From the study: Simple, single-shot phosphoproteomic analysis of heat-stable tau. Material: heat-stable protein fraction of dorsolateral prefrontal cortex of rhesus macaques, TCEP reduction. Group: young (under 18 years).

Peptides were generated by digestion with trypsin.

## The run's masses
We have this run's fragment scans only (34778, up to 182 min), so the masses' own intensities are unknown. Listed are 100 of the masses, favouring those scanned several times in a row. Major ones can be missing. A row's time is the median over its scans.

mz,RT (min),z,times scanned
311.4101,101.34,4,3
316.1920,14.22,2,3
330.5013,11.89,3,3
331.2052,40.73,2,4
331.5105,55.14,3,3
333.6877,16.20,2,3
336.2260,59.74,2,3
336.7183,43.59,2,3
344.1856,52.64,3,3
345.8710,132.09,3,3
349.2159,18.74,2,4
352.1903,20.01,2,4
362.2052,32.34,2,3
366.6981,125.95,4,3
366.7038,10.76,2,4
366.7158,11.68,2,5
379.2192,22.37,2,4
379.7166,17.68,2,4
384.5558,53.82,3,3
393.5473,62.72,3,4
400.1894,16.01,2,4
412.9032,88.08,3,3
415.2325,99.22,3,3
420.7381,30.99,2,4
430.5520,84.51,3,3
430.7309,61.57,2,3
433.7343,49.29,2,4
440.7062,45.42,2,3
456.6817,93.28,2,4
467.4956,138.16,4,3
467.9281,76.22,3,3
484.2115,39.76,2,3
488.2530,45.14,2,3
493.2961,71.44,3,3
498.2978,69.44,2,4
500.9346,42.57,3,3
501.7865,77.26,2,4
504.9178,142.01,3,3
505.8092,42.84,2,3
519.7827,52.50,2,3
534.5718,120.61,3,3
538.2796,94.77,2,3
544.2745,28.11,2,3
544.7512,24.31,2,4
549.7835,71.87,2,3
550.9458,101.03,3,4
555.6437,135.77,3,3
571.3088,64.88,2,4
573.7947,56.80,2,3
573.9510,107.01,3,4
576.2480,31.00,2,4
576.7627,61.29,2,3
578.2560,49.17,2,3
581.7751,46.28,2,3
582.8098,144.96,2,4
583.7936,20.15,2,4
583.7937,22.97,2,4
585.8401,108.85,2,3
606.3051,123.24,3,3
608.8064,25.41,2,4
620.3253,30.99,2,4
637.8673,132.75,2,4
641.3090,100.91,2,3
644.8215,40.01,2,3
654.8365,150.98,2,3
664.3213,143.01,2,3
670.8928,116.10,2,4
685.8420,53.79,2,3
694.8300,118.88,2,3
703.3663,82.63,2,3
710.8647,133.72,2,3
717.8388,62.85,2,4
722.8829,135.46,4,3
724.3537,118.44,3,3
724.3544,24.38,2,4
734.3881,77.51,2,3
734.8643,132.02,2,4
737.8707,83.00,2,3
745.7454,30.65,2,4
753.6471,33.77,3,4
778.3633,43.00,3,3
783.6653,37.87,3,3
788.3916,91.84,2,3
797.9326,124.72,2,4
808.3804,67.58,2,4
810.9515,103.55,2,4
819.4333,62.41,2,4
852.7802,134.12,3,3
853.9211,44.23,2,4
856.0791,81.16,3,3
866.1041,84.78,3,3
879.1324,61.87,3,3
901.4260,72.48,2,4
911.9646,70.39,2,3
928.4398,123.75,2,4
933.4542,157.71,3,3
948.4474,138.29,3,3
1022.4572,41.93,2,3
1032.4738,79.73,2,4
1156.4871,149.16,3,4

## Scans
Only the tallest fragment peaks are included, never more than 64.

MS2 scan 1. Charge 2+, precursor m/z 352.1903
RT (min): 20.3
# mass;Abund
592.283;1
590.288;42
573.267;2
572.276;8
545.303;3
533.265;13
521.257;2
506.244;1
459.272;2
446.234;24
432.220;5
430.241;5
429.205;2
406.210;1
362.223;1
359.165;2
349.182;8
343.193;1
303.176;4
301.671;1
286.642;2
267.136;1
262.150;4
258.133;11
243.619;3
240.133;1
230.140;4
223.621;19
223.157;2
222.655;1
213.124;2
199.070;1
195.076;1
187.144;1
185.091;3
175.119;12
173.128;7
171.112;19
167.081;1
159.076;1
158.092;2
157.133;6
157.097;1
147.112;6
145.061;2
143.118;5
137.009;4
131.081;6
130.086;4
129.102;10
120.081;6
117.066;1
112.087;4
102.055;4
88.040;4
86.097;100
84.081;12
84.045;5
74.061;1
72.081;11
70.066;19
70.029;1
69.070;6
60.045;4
Assignments: 86.097 is Imm-L/I; 590.288 is y6; 446.234 is y4; 223.621 is y4²⁺; 171.112 is b2; 70.066 is Imm-P; 533.265 is y5; 175.119 is y1; 258.133 is y5-H2O²⁺; 349.182 is y3; 572.276 is y6-H2O; 143.118 is a2; 262.150 is y2; 60.045 is Imm-S; 112.087 is Imm-R-NH3; 185.091 is int SP; 286.642 is y6-H2O²⁺; 429.205 is y4-NH3; 158.092 is y1-NH3; 573.267 is y6-NH3; 145.061 is int GS; 267.136 is y5²⁺; 240.133 is b3-H2O; 157.097 is int SP-CO; 167.081 is int SP-H2O; 117.066 is int GS-CO
Top hit: IGSPSSR (confidence 0.99)
From: Acylphosphatase (ACYP2, A0A1D5RJS7)

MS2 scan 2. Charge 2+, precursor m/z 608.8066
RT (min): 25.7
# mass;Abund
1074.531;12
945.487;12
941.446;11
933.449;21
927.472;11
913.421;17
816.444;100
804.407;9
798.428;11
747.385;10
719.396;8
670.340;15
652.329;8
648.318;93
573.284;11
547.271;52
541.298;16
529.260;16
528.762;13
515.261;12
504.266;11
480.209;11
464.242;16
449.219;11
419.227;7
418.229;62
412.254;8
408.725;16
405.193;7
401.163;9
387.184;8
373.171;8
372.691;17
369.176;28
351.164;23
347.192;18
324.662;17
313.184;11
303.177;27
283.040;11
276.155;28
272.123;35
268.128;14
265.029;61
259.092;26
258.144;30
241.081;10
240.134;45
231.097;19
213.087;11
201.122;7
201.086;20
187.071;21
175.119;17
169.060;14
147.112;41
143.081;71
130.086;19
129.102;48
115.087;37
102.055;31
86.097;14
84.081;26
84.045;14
Assignments: 816.444 is y7; 143.081 is b2; 129.102 is y1-H2O; 147.112 is y1; 115.087 is a2; 272.123 is b3; 102.055 is Imm-E; 258.144 is y2-H2O; 276.155 is y2; 84.081 is Imm-K-NH3; 130.086 is y1-NH3; 408.725 is y7²⁺; 464.242 is y8-H2O²⁺; 529.260 is y9-NH3²⁺; 541.298 is int PSKVE; 670.340 is int PSKVEE; 84.045 is Imm-E-H2O; 528.762 is y9-H2O²⁺; 945.487 is y8; 1074.531 is y9; 927.472 is y8-H2O; 480.209 is b5-H2O; 504.266 is y4; 798.428 is y7-H2O; 573.284 is y10²⁺; 941.446 is b9; 313.184 is int PSK; 401.163 is b4; 719.396 is y6; 412.254 is int PSKV; 387.184 is y3-H2O; 373.171 is a4; 405.193 is y3
Top hit: AAEEPSKVEEK (confidence 0.99)
From: Myristoylated alanine-rich C-kinase substrate (MARCKS, A0A1D5Q102)

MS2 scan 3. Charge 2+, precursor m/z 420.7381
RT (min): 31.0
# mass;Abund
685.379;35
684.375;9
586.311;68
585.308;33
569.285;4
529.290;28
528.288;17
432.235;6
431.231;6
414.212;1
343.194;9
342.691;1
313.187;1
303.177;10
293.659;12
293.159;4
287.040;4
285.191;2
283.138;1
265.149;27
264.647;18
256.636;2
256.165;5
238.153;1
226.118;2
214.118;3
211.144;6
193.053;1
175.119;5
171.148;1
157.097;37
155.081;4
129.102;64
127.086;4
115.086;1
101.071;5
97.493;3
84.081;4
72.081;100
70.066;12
Assignments: 72.081 is Imm-V; 129.102 is a2; 157.097 is b2; 585.308 is y6; 264.647 is y5²⁺; 528.288 is y5; 70.066 is Imm-P; 303.177 is y3; 684.375 is y7; 431.231 is y4; 175.119 is y1; 101.071 is Imm-Q; 256.165 is b3; 127.086 is int GP-CO; 155.081 is int GP; 293.159 is y6²⁺; 285.191 is a4; 226.118 is int PQ; 342.691 is y7²⁺; 283.138 is int GPQ; 238.153 is b3-H2O; 313.187 is b4; 414.212 is y4-NH3
Top hit: GVVGPQGAR (confidence 0.99)
From: Collagen alpha-2(I) chain (COL1A2, H9Z2D1)

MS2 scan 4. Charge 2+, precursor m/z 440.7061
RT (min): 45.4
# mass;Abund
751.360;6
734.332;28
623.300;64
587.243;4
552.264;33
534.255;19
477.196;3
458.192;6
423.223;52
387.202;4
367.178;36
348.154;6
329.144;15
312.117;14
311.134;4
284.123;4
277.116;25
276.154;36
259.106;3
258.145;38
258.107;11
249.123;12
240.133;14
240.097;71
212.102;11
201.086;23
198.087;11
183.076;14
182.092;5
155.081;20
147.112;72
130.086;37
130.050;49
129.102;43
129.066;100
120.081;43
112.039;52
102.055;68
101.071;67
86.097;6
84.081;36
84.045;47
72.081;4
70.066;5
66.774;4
Assignments: 147.112 is y1; 240.097 is b2-H2O; 102.055 is a1; 101.071 is Imm-Q; 623.300 is y5; 423.223 is y3; 130.050 is b1; 84.045 is Imm-E-H2O; 120.081 is Imm-F; 129.102 is y1-H2O; 258.145 is y2-H2O; 130.086 is y1-NH3; 84.081 is Imm-K-NH3; 367.178 is y6-H2O²⁺; 276.154 is y2; 552.264 is y4; 734.332 is y6-NH3; 277.116 is int EF; 201.086 is int AE; 534.255 is y4-H2O; 329.144 is b3; 312.117 is b3-NH3; 183.076 is int AE-H2O; 249.123 is int EF-CO; 258.107 is b2; 348.154 is int AEF; 751.360 is y6; 587.243 is b5-H2O; 311.134 is b3-H2O; 477.196 is int AEFE; 259.106 is int EF-H2O
Top hit: [+42.0106]-SQAEFEK (confidence 0.99)
From: a variant or close relative of Acyl-CoA-binding protein (DBI, A0A1D5QGH2)

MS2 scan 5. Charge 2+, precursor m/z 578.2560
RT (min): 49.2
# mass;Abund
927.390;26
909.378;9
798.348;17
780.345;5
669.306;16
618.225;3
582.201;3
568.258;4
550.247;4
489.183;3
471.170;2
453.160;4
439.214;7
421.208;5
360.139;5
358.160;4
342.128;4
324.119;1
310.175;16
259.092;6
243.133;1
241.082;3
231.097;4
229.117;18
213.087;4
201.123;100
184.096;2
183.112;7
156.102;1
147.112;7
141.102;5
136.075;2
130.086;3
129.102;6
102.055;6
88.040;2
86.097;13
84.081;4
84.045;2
Assignments: 201.123 is a2; 927.390 is y7; 229.117 is b2; 798.348 is y6; 669.306 is y5; 310.175 is y2; 86.097 is Imm-L/I; 909.378 is y7-H2O; 147.112 is y1; 439.214 is y3; 102.055 is Imm-E; 129.102 is y1-H2O; 259.092 is int EE; 360.139 is int EET; 780.345 is y6-H2O; 421.208 is y3-H2O; 568.258 is y4; 342.128 is int EET-H2O; 84.081 is Imm-K-NH3; 231.097 is int ET; 213.087 is int ET-H2O; 358.160 is b3; 550.247 is y4-H2O; 241.082 is int EE-H2O; 489.183 is int EETE; 130.086 is y1-NH3; 84.045 is Imm-E-H2O; 88.040 is a1; 136.075 is Imm-Y; 243.133 is int LE
Top hit: DLEETEEYK (confidence 0.99)
From: Tubulin-specific chaperone A (TBCA, H9EXE9)

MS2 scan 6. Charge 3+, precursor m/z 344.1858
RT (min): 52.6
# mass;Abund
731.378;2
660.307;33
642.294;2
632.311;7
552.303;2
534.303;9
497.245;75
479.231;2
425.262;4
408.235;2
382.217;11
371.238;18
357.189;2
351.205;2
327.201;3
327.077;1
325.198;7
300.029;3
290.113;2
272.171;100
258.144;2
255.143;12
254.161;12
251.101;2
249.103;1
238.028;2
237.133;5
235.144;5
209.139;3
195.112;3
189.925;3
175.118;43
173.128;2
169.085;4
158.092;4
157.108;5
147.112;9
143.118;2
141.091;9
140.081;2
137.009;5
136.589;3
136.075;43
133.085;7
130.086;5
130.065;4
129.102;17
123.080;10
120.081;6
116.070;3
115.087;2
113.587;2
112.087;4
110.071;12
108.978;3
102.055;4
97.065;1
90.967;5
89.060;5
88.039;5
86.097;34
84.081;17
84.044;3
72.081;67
Assignments: 272.171 is y2; 497.245 is b5; 72.081 is Imm-V; 175.118 is y1; 136.075 is Imm-Y; 660.307 is b6; 371.238 is y3; 255.143 is y2-NH3; 254.161 is b2; 382.217 is b4; 534.303 is y4; 632.311 is a6; 325.198 is b3; 88.039 is Imm-D; 157.108 is y1-H2O; 237.133 is b2-NH3; 158.092 is y1-NH3; 112.087 is Imm-R-NH3; 136.589 is y2²⁺; 479.231 is b5-H2O; 642.294 is b6-H2O
Top hit: RPAGDYVPR (confidence 0.99)
From: a variant or close relative of Transcription elongation factor A protein-like 3 (TCEAL3, H9FQJ4)

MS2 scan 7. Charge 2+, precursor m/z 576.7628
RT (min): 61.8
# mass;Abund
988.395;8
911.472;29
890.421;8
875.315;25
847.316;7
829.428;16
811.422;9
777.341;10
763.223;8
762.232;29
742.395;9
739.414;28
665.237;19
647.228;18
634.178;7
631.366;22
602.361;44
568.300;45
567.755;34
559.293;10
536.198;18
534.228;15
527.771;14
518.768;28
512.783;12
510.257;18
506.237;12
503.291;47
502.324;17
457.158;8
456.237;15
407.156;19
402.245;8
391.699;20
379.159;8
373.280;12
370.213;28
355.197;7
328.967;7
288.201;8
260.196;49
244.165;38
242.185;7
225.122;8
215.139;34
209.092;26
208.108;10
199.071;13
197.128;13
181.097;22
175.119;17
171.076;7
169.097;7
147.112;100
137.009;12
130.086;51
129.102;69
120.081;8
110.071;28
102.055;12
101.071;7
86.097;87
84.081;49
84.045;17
Assignments: 147.112 is y1; 86.097 is Imm-L/I; 129.102 is y1-H2O; 130.086 is y1-NH3; 84.081 is Imm-K-NH3; 260.196 is y2; 567.755 is precursor-H2O²⁺; 762.232 is b6-H2O; 209.092 is b2-NH3; 875.315 is b7-H2O; 631.366 is y5; 502.324 is y4; 84.045 is Imm-E-H2O; 829.428 is y7-H3PO4; 527.771 is precursor-H3PO4²⁺; 373.280 is y3; 102.055 is Imm-E; 208.108 is b2-H2O; 742.395 is y6-H2O; 988.395 is b8-H2O; 763.223 is b6-NH3; 242.185 is y2-H2O; 101.071 is a1; 634.178 is b5-NH3
Top hit: QPS[+79.9663]EEEIIK (confidence 0.99)
From: Astrocytic phosphoprotein PEA-15 (Pea15, Q5U318, Rattus norvegicus)
Another precursor seems to contribute: ELGDHVTNLR (2+, m/z 577.30): 175.119 is y1; 288.201 is y2; 402.245 is y3; 503.291 is y4; 602.361 is y5; 739.414 is y6; 911.472 is y8

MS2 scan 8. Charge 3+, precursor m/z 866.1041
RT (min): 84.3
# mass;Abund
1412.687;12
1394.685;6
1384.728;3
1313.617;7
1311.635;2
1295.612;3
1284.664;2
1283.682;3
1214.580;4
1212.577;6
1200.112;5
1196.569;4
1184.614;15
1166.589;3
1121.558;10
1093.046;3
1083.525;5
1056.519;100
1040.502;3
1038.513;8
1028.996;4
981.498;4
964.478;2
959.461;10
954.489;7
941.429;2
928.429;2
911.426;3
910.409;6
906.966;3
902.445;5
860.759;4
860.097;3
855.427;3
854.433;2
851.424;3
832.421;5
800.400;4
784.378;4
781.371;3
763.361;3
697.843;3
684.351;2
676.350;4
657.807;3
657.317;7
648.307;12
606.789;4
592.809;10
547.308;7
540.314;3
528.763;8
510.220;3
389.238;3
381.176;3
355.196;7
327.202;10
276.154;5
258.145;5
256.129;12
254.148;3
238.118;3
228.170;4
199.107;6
Assignments: 1056.519 is y10; 1184.614 is y11; 648.307 is b13-H2O²⁺; 256.129 is b3; 1412.687 is b14; 959.461 is y9; 327.202 is a4; 1121.558 is y21²⁺; 592.809 is y11²⁺; 1038.513 is y10-H2O; 528.763 is y10²⁺; 547.308 is y5; 954.489 is b10; 657.317 is b13²⁺; 355.196 is b4; 1313.617 is b13; 1394.685 is b14-H2O; 199.107 is b2; 1212.577 is b12; 902.445 is y8; 258.145 is y2-H2O; 276.154 is y2; 1083.525 is b11; 832.421 is y24³⁺; 676.350 is y6; 228.170 is int VK; 784.378 is b8; 1028.996 is y19²⁺; 606.789 is b12²⁺; 855.427 is b9; 1295.612 is b13-H2O; 254.148 is int PGV; 389.238 is y3; 1384.728 is y13; 1283.682 is y12; 697.843 is b14-H2O²⁺; 238.118 is b3-H2O; 381.176 is int PGPE; 860.097 is precursor-H2O³⁺; 540.314 is b6; 906.966 is y17²⁺; 1093.046 is y20²⁺; 510.220 is int PGPEE; 964.478 is y18²⁺; 684.351 is y13-NH3²⁺
Top hit: TPGVGKEDAVEETVKPGPEEGTLEK (confidence 0.99)
From: Microtubule associated protein 1A (EGK_17426, G7MX09)

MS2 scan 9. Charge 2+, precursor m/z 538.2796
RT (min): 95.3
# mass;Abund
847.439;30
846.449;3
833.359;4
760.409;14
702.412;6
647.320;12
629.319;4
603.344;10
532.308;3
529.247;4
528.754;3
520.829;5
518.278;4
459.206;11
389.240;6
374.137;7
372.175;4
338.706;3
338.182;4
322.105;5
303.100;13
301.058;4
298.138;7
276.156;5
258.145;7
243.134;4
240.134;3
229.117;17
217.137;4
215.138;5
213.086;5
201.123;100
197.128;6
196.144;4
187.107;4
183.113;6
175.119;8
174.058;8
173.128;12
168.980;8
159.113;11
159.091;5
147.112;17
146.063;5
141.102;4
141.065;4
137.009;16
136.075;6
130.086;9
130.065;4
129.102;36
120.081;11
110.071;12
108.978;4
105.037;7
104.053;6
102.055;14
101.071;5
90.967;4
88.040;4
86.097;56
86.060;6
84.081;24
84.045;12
Assignments: 201.123 is y2-NH3; 129.102 is y1-H2O; 84.081 is Imm-K-NH3; 147.112 is y1; 102.055 is Imm-E; 303.100 is b2; 84.045 is Imm-E-H2O; 603.344 is y7; 130.086 is y1-NH3; 174.058 is b1; 374.137 is b3; 258.145 is y6-NH3²⁺; 104.053 is Imm-M; 702.412 is y8; 146.063 is a1; 532.308 is y6
Top hit: [+42.0106]-MEAVATAAAAK (confidence 0.75); or other (confidence 0.25)
From: Coiled-coil domain containing 97 (CCDC97, G7NLI9), if the peptide is right
Another precursor seems to contribute: VELSEEELK (2+, m/z 538.28): 229.117 is b2; 389.240 is y3; 518.278 is y4; 647.320 is y5; 847.439 is y7

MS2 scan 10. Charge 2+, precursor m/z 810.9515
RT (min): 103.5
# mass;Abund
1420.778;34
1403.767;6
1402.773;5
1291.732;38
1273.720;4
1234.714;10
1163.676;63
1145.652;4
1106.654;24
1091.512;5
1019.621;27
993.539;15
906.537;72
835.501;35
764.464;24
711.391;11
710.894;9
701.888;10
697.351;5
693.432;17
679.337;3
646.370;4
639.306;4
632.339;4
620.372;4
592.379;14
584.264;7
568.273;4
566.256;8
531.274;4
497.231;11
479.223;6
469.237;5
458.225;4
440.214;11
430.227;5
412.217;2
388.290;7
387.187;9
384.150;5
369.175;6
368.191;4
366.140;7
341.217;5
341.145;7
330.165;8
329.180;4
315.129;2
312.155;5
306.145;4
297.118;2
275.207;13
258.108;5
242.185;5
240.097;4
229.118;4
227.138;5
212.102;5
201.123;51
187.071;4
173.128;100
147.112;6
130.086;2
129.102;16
Assignments: 173.128 is a2; 906.537 is y9; 1163.676 is y12; 201.123 is b2; 1291.732 is y14; 835.501 is y8; 1420.778 is y15; 1019.621 is y10; 1106.654 is y11; 764.464 is y7; 693.432 is y6; 129.102 is y1-H2O; 592.379 is y5; 275.207 is y2; 497.231 is b6-H2O; 440.214 is b5-H2O; 711.391 is y15²⁺+i; 1234.714 is y13; 701.888 is y15-H2O²⁺; 710.894 is y15²⁺; 387.187 is b4; 330.165 is b3; 584.264 is b7-H2O; 388.290 is y3; 369.175 is b4-H2O; 147.112 is y1; 1403.767 is y15-H2O+i; 697.351 is b8-H2O; 242.185 is int IK; 258.108 is int EGA; 430.227 is a5; 1402.773 is y15-H2O; 312.155 is b3-H2O; 187.071 is int EG; 229.118 is int VE; 646.370 is y14²⁺; 1273.720 is y14-H2O; 240.097 is int EGA-H2O; 306.145 is int TGF; 458.225 is b5; 329.180 is int AGSI; 315.129 is int EGAG; 130.086 is y1-NH3
Top hit: TVEGAGSIAAATGFIKK (confidence 0.99)
From: Alpha-synuclein (SNCA, P61143)

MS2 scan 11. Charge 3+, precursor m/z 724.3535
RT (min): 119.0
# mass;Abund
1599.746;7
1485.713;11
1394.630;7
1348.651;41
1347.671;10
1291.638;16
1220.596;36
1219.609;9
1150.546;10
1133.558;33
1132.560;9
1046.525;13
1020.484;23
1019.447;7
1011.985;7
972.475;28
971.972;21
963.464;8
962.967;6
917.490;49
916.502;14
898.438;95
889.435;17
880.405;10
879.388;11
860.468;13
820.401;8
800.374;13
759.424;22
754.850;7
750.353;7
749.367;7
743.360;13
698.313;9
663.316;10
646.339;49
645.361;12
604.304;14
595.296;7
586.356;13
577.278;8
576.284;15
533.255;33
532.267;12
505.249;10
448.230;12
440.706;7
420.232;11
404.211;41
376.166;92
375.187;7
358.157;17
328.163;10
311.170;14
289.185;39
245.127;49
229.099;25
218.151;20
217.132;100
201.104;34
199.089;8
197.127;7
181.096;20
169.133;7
Assignments: 217.132 is int PF-CO; 898.438 is y18²⁺; 376.166 is b3; 917.490 is y9; 245.127 is int PF; 646.339 is y6; 404.211 is y4; 1348.651 is y14; 289.185 is y3; 1220.596 is y12; 201.104 is a2; 1133.558 is y11; 533.255 is y5; 972.475 is y19²⁺+i; 229.099 is b2; 1020.484 is b10-H2O; 759.424 is y7; 971.972 is y19²⁺; 218.151 is y2; 889.435 is y18-H2O²⁺; 358.157 is b3-H2O; 1291.638 is y13; 576.284 is int PVNHGA; 311.170 is int PVN; 1046.525 is y10; 860.468 is y8; 743.360 is y15²⁺; 800.374 is y16²⁺; 448.230 is int PVNH; 1485.713 is y15; 505.249 is int PVNHG; 880.405 is b8; 963.464 is y19-NH3²⁺; 1394.630 is b14-H2O; 754.850 is b15-NH3²⁺; 440.706 is b8²⁺; 1599.746 is y16; 197.127 is int PV; 169.133 is int PV-CO; 1011.985 is y20-NH3²⁺; 962.967 is y19-H2O²⁺
Top hit: MPFPVNHGASSEGTLLQ[+0.9840]DAAK (confidence 0.98)
From: Ubiquitin carboxyl-terminal hydrolase (UCHL1, A0A1D5RBB0)

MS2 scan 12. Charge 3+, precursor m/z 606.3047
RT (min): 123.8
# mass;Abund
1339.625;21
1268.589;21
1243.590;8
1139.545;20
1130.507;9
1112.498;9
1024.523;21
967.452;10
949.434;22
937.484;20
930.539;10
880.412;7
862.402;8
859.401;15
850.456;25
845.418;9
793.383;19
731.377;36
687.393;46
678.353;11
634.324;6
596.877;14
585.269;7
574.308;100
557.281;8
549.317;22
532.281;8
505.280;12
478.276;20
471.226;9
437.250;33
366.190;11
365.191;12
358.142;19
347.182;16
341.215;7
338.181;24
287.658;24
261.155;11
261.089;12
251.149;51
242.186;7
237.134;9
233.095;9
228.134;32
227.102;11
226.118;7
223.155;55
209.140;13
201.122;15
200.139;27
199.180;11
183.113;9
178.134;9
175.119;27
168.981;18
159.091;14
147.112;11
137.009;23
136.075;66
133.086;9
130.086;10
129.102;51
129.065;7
Assignments: 574.308 is y4; 136.075 is Imm-Y; 223.155 is a2; 251.149 is b2; 687.393 is y5; 437.250 is y3; 228.134 is int LN; 200.139 is int LN-CO; 175.119 is y1; 850.456 is y6; 287.658 is y4²⁺; 338.181 is y2; 949.434 is b9-H2O; 549.317 is b5; 1268.589 is y10; 1339.625 is y11; 1024.523 is y8; 1139.545 is y9; 937.484 is y7; 478.276 is b4; 793.383 is b7; 347.182 is b3-H2O; 209.140 is int HV-CO; 365.191 is b3; 678.353 is b6; 967.452 is b9; 1112.498 is b10-H2O; 1130.507 is b10; 237.134 is int HV; 557.281 is y4-NH3; 862.402 is b8-H2O; 1243.590 is b11; 341.215 is int LNL; 880.412 is b8
Top hit: HLNLAEN[+0.9840]SSYIHVYR (confidence 0.99)
From: Protein kinase C and casein kinase substrate in neurons protein 1 (PACSIN1, G7MRS0)

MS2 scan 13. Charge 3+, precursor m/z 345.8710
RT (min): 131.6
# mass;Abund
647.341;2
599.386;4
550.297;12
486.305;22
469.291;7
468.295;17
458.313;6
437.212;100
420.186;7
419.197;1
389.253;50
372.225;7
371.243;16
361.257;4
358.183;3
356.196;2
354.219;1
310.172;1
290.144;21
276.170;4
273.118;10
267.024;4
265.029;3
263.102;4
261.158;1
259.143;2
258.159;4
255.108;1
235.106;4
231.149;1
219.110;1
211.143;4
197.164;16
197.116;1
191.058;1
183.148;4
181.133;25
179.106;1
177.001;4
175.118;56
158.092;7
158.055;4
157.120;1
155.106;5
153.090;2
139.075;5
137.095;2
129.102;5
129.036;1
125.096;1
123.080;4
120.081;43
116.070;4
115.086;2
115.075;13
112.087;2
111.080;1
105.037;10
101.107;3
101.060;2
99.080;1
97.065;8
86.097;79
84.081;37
Assignments: 437.212 is y3; 86.097 is Imm-L/I; 175.118 is y1; 389.253 is b3; 120.081 is Imm-F; 84.081 is Imm-K-NH3; 486.305 is b4; 290.144 is y2; 468.295 is b4-H2O; 371.243 is b3-H2O; 550.297 is y4; 273.118 is y2-NH3; 372.225 is b3-NH3; 158.092 is y1-NH3; 420.186 is y3-NH3; 458.313 is a4; 599.386 is b5; 361.257 is a3; 276.170 is b2; 235.106 is int FD-CO; 263.102 is int FD; 211.143 is int LP; 183.148 is int LP-CO; 258.159 is b2-H2O; 101.107 is a1; 259.143 is b2-NH3; 112.087 is Imm-R-NH3; 261.158 is int FL; 219.110 is y3²⁺; 419.197 is y3-H2O
Top hit: KFLPLFDR (confidence 0.99)
From: 10 kDa heat shock protein, mitochondrial (EGK_03243, A0A8J8Y758)

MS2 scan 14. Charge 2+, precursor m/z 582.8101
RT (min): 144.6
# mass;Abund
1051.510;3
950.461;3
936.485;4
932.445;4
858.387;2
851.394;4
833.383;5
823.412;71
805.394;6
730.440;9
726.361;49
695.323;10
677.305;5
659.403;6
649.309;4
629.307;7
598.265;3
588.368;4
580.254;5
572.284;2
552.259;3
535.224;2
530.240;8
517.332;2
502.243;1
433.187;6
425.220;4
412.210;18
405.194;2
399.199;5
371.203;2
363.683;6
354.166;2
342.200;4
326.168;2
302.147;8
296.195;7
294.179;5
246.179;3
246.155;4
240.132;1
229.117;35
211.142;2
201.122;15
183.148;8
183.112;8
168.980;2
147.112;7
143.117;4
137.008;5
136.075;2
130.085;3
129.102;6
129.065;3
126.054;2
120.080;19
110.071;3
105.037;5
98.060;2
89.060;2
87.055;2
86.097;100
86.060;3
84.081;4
Assignments: 86.097 is Imm-L/I; 823.412 is y7; 726.361 is y6; 229.117 is b2; 120.080 is Imm-F; 412.210 is y7²⁺; 201.122 is a2; 302.147 is int PGF; 530.240 is int PPGFM; 183.148 is int LP-CO; 629.307 is y5; 147.112 is y1; 363.683 is y6²⁺; 433.187 is int PGFM; 129.102 is y1-H2O; 677.305 is int PPGFMF; 580.254 is int PGFMF; 294.179 is y2; 399.199 is int PPGF; 425.220 is y3; 84.081 is Imm-K-NH3; 342.200 is b3; 130.085 is y1-NH3; 572.284 is y4; 211.142 is int LP; 326.168 is int DLP
Top hit: LDLPPGFMFK (confidence 0.99)
From: Myc box-dependent-interacting protein 1 (EGK_05768, G7NB43)

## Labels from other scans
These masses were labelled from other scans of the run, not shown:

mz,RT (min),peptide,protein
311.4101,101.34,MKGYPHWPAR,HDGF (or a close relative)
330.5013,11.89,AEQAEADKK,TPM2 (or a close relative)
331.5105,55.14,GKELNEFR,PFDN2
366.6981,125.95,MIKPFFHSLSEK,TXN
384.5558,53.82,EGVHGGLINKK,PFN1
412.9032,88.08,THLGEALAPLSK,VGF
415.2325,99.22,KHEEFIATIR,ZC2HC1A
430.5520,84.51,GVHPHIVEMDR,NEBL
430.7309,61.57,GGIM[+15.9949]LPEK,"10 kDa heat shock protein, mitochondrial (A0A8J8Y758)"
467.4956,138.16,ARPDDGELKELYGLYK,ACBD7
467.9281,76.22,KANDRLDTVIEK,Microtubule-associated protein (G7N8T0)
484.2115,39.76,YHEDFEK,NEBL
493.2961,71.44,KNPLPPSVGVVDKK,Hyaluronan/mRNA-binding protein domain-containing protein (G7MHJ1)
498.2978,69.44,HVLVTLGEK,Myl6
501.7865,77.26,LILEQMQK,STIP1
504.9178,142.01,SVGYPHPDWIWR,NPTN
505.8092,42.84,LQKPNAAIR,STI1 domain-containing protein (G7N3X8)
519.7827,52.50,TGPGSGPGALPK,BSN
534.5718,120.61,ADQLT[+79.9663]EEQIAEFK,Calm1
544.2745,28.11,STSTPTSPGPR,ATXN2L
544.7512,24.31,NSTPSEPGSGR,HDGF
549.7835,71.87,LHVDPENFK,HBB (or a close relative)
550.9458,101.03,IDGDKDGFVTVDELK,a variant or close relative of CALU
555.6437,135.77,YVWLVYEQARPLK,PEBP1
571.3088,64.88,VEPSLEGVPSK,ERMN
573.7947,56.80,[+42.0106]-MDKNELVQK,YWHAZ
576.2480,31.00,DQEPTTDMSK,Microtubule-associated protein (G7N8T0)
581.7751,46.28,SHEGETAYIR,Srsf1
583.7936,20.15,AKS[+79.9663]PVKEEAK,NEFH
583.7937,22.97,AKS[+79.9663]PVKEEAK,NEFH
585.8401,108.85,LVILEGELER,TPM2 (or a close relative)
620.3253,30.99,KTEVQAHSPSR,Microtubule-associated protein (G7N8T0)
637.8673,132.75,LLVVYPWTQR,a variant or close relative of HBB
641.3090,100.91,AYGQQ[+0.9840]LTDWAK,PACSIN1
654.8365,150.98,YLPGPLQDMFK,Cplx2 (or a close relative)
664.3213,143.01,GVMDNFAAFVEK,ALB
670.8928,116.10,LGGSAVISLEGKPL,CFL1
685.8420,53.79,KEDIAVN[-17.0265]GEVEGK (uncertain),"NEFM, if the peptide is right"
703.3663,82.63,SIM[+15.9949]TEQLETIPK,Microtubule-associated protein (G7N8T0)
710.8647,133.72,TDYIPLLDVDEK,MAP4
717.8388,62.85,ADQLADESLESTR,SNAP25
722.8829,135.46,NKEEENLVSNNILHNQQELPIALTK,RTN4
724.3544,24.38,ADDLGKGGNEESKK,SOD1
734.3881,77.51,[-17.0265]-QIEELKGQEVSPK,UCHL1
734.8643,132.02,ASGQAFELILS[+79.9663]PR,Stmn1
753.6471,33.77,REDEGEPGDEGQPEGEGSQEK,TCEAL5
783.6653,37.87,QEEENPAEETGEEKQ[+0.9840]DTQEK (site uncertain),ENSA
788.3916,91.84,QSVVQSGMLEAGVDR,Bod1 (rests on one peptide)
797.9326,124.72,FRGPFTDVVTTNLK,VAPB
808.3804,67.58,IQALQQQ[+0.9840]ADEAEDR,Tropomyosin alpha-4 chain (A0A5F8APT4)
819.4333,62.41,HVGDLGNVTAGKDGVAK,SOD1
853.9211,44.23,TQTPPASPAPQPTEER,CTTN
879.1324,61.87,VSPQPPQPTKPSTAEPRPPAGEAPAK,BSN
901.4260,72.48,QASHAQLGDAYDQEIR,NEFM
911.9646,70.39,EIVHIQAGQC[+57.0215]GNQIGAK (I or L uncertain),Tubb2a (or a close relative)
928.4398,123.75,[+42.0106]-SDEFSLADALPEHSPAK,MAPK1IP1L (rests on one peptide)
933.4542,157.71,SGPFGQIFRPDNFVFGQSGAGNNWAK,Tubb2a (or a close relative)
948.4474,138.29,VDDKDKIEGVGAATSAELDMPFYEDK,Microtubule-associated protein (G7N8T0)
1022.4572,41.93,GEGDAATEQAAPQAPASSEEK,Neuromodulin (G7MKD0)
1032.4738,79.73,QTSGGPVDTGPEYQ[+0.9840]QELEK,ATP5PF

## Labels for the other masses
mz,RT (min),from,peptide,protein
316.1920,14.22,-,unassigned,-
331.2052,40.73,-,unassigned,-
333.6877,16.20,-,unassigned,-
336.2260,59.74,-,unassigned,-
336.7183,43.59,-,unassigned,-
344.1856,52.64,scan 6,RPAGDYVPR,a variant or close relative of TCEAL3
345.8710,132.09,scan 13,KFLPLFDR,"10 kDa heat shock protein, mitochondrial (A0A8J8Y758)"
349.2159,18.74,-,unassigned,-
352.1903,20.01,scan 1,IGSPSSR,ACYP2
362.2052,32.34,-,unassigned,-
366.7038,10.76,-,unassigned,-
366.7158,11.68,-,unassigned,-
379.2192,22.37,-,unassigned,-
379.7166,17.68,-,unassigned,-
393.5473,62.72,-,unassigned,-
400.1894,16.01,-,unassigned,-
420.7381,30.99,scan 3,GVVGPQGAR,COL1A2
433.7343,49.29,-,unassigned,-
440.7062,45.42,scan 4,[+42.0106]-SQAEFEK,a variant or close relative of DBI
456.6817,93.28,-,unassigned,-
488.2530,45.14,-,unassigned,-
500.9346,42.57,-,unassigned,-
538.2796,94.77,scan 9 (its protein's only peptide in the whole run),[+42.0106]-MEAVATAAAAK (uncertain),"CCDC97, if the peptide is right (rests on one peptide)"
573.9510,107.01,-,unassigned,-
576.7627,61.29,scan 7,QPS[+79.9663]EEEIIK,Pea15
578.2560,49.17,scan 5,DLEETEEYK,TBCA
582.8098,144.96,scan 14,LDLPPGFMFK,Myc box-dependent-interacting protein 1 (G7NB43)
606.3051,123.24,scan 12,HLNLAEN[+0.9840]SSYIHVYR,PACSIN1
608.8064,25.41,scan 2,AAEEPSKVEEK,MARCKS
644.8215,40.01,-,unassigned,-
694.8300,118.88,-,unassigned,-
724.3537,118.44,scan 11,MPFPVNHGASSEGTLLQ[+0.9840]DAAK,UCHL1
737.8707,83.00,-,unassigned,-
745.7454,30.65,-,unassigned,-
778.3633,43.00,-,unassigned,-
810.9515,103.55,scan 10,TVEGAGSIAAATGFIKK,SNCA
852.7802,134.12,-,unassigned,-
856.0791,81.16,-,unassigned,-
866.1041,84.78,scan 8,TPGVGKEDAVEETVKPGPEEGTLEK,Microtubule associated protein 1A (G7MX09)
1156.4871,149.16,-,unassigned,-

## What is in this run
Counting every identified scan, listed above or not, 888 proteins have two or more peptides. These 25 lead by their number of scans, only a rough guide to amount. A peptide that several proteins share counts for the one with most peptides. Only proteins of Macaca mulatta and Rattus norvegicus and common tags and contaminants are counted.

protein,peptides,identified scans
"Microtubule-associated protein (EGK_04746, G7N8T0)",177,1277
"ATPase inhibitor, mitochondrial (ATP5IF1, F6ZXX7)",4,526
"Microtubule-associated protein tau (MAPT, P57786)",46,449
"Microtubule associated protein 1A (EGK_17426, G7MX09)",111,419
"Bassoon presynaptic cytomatrix protein (BSN, F7G7A7)",147,401
"Microtubule-associated protein 1B (EGK_16567, G7MU92)",110,389
"Synaptosomal-associated protein 25 (SNAP25, P60877)",39,378
"Calmodulin-1 (Calm1, P0DP29, Rattus norvegicus)",33,324
"Neuromodulin (EGK_11312, G7MKD0)",37,276
"AHNAK nucleoprotein (AHNAK, F6S2X3)",149,252
"Neurofilament medium polypeptide (NEFM, F6XT64)",66,247
"Beta-synuclein (EGK_17180, A0A8J8Y699)",23,241
"Ankyrin 2 (ANK2, F7H4E8)",107,240
"Hemoglobin subunit beta (HBB, P02026)",16,177
"Microtubule associated protein 6 (MAP6, A0A5F8AFI8)",61,168
"Protein kinase C and casein kinase substrate in neurons protein 1 (PACSIN1, G7MRS0)",40,163
"N-deacetylase and N-sulfotransferase 1 (NDST1, F6PL92)",37,161
"Stathmin (Stmn1, P13668, Rattus norvegicus)",20,157
"Ubiquitin carboxyl-terminal hydrolase (UCHL1, A0A1D5RBB0)",19,156
"Superoxide dismutase [Cu-Zn] (SOD1, Q8HXQ0)",17,155
"A kinase-anchoring proteins AKAP-5 and AKAP-12 calmodulin (CaM)-binding domain-containing protein (EGK_15252, G7MQ44)",70,145
"Stress-induced-phosphoprotein 1 (STIP1, H9Z4N7)",48,144
"Gamma-synuclein (EGK_19662, A0A8J8XDQ0)",17,139
"Glial fibrillary acidic protein (GFAP, I2CYJ9)",36,133
"Peptidyl-prolyl cis-trans isomerase A (PPIA, P62940)",12,131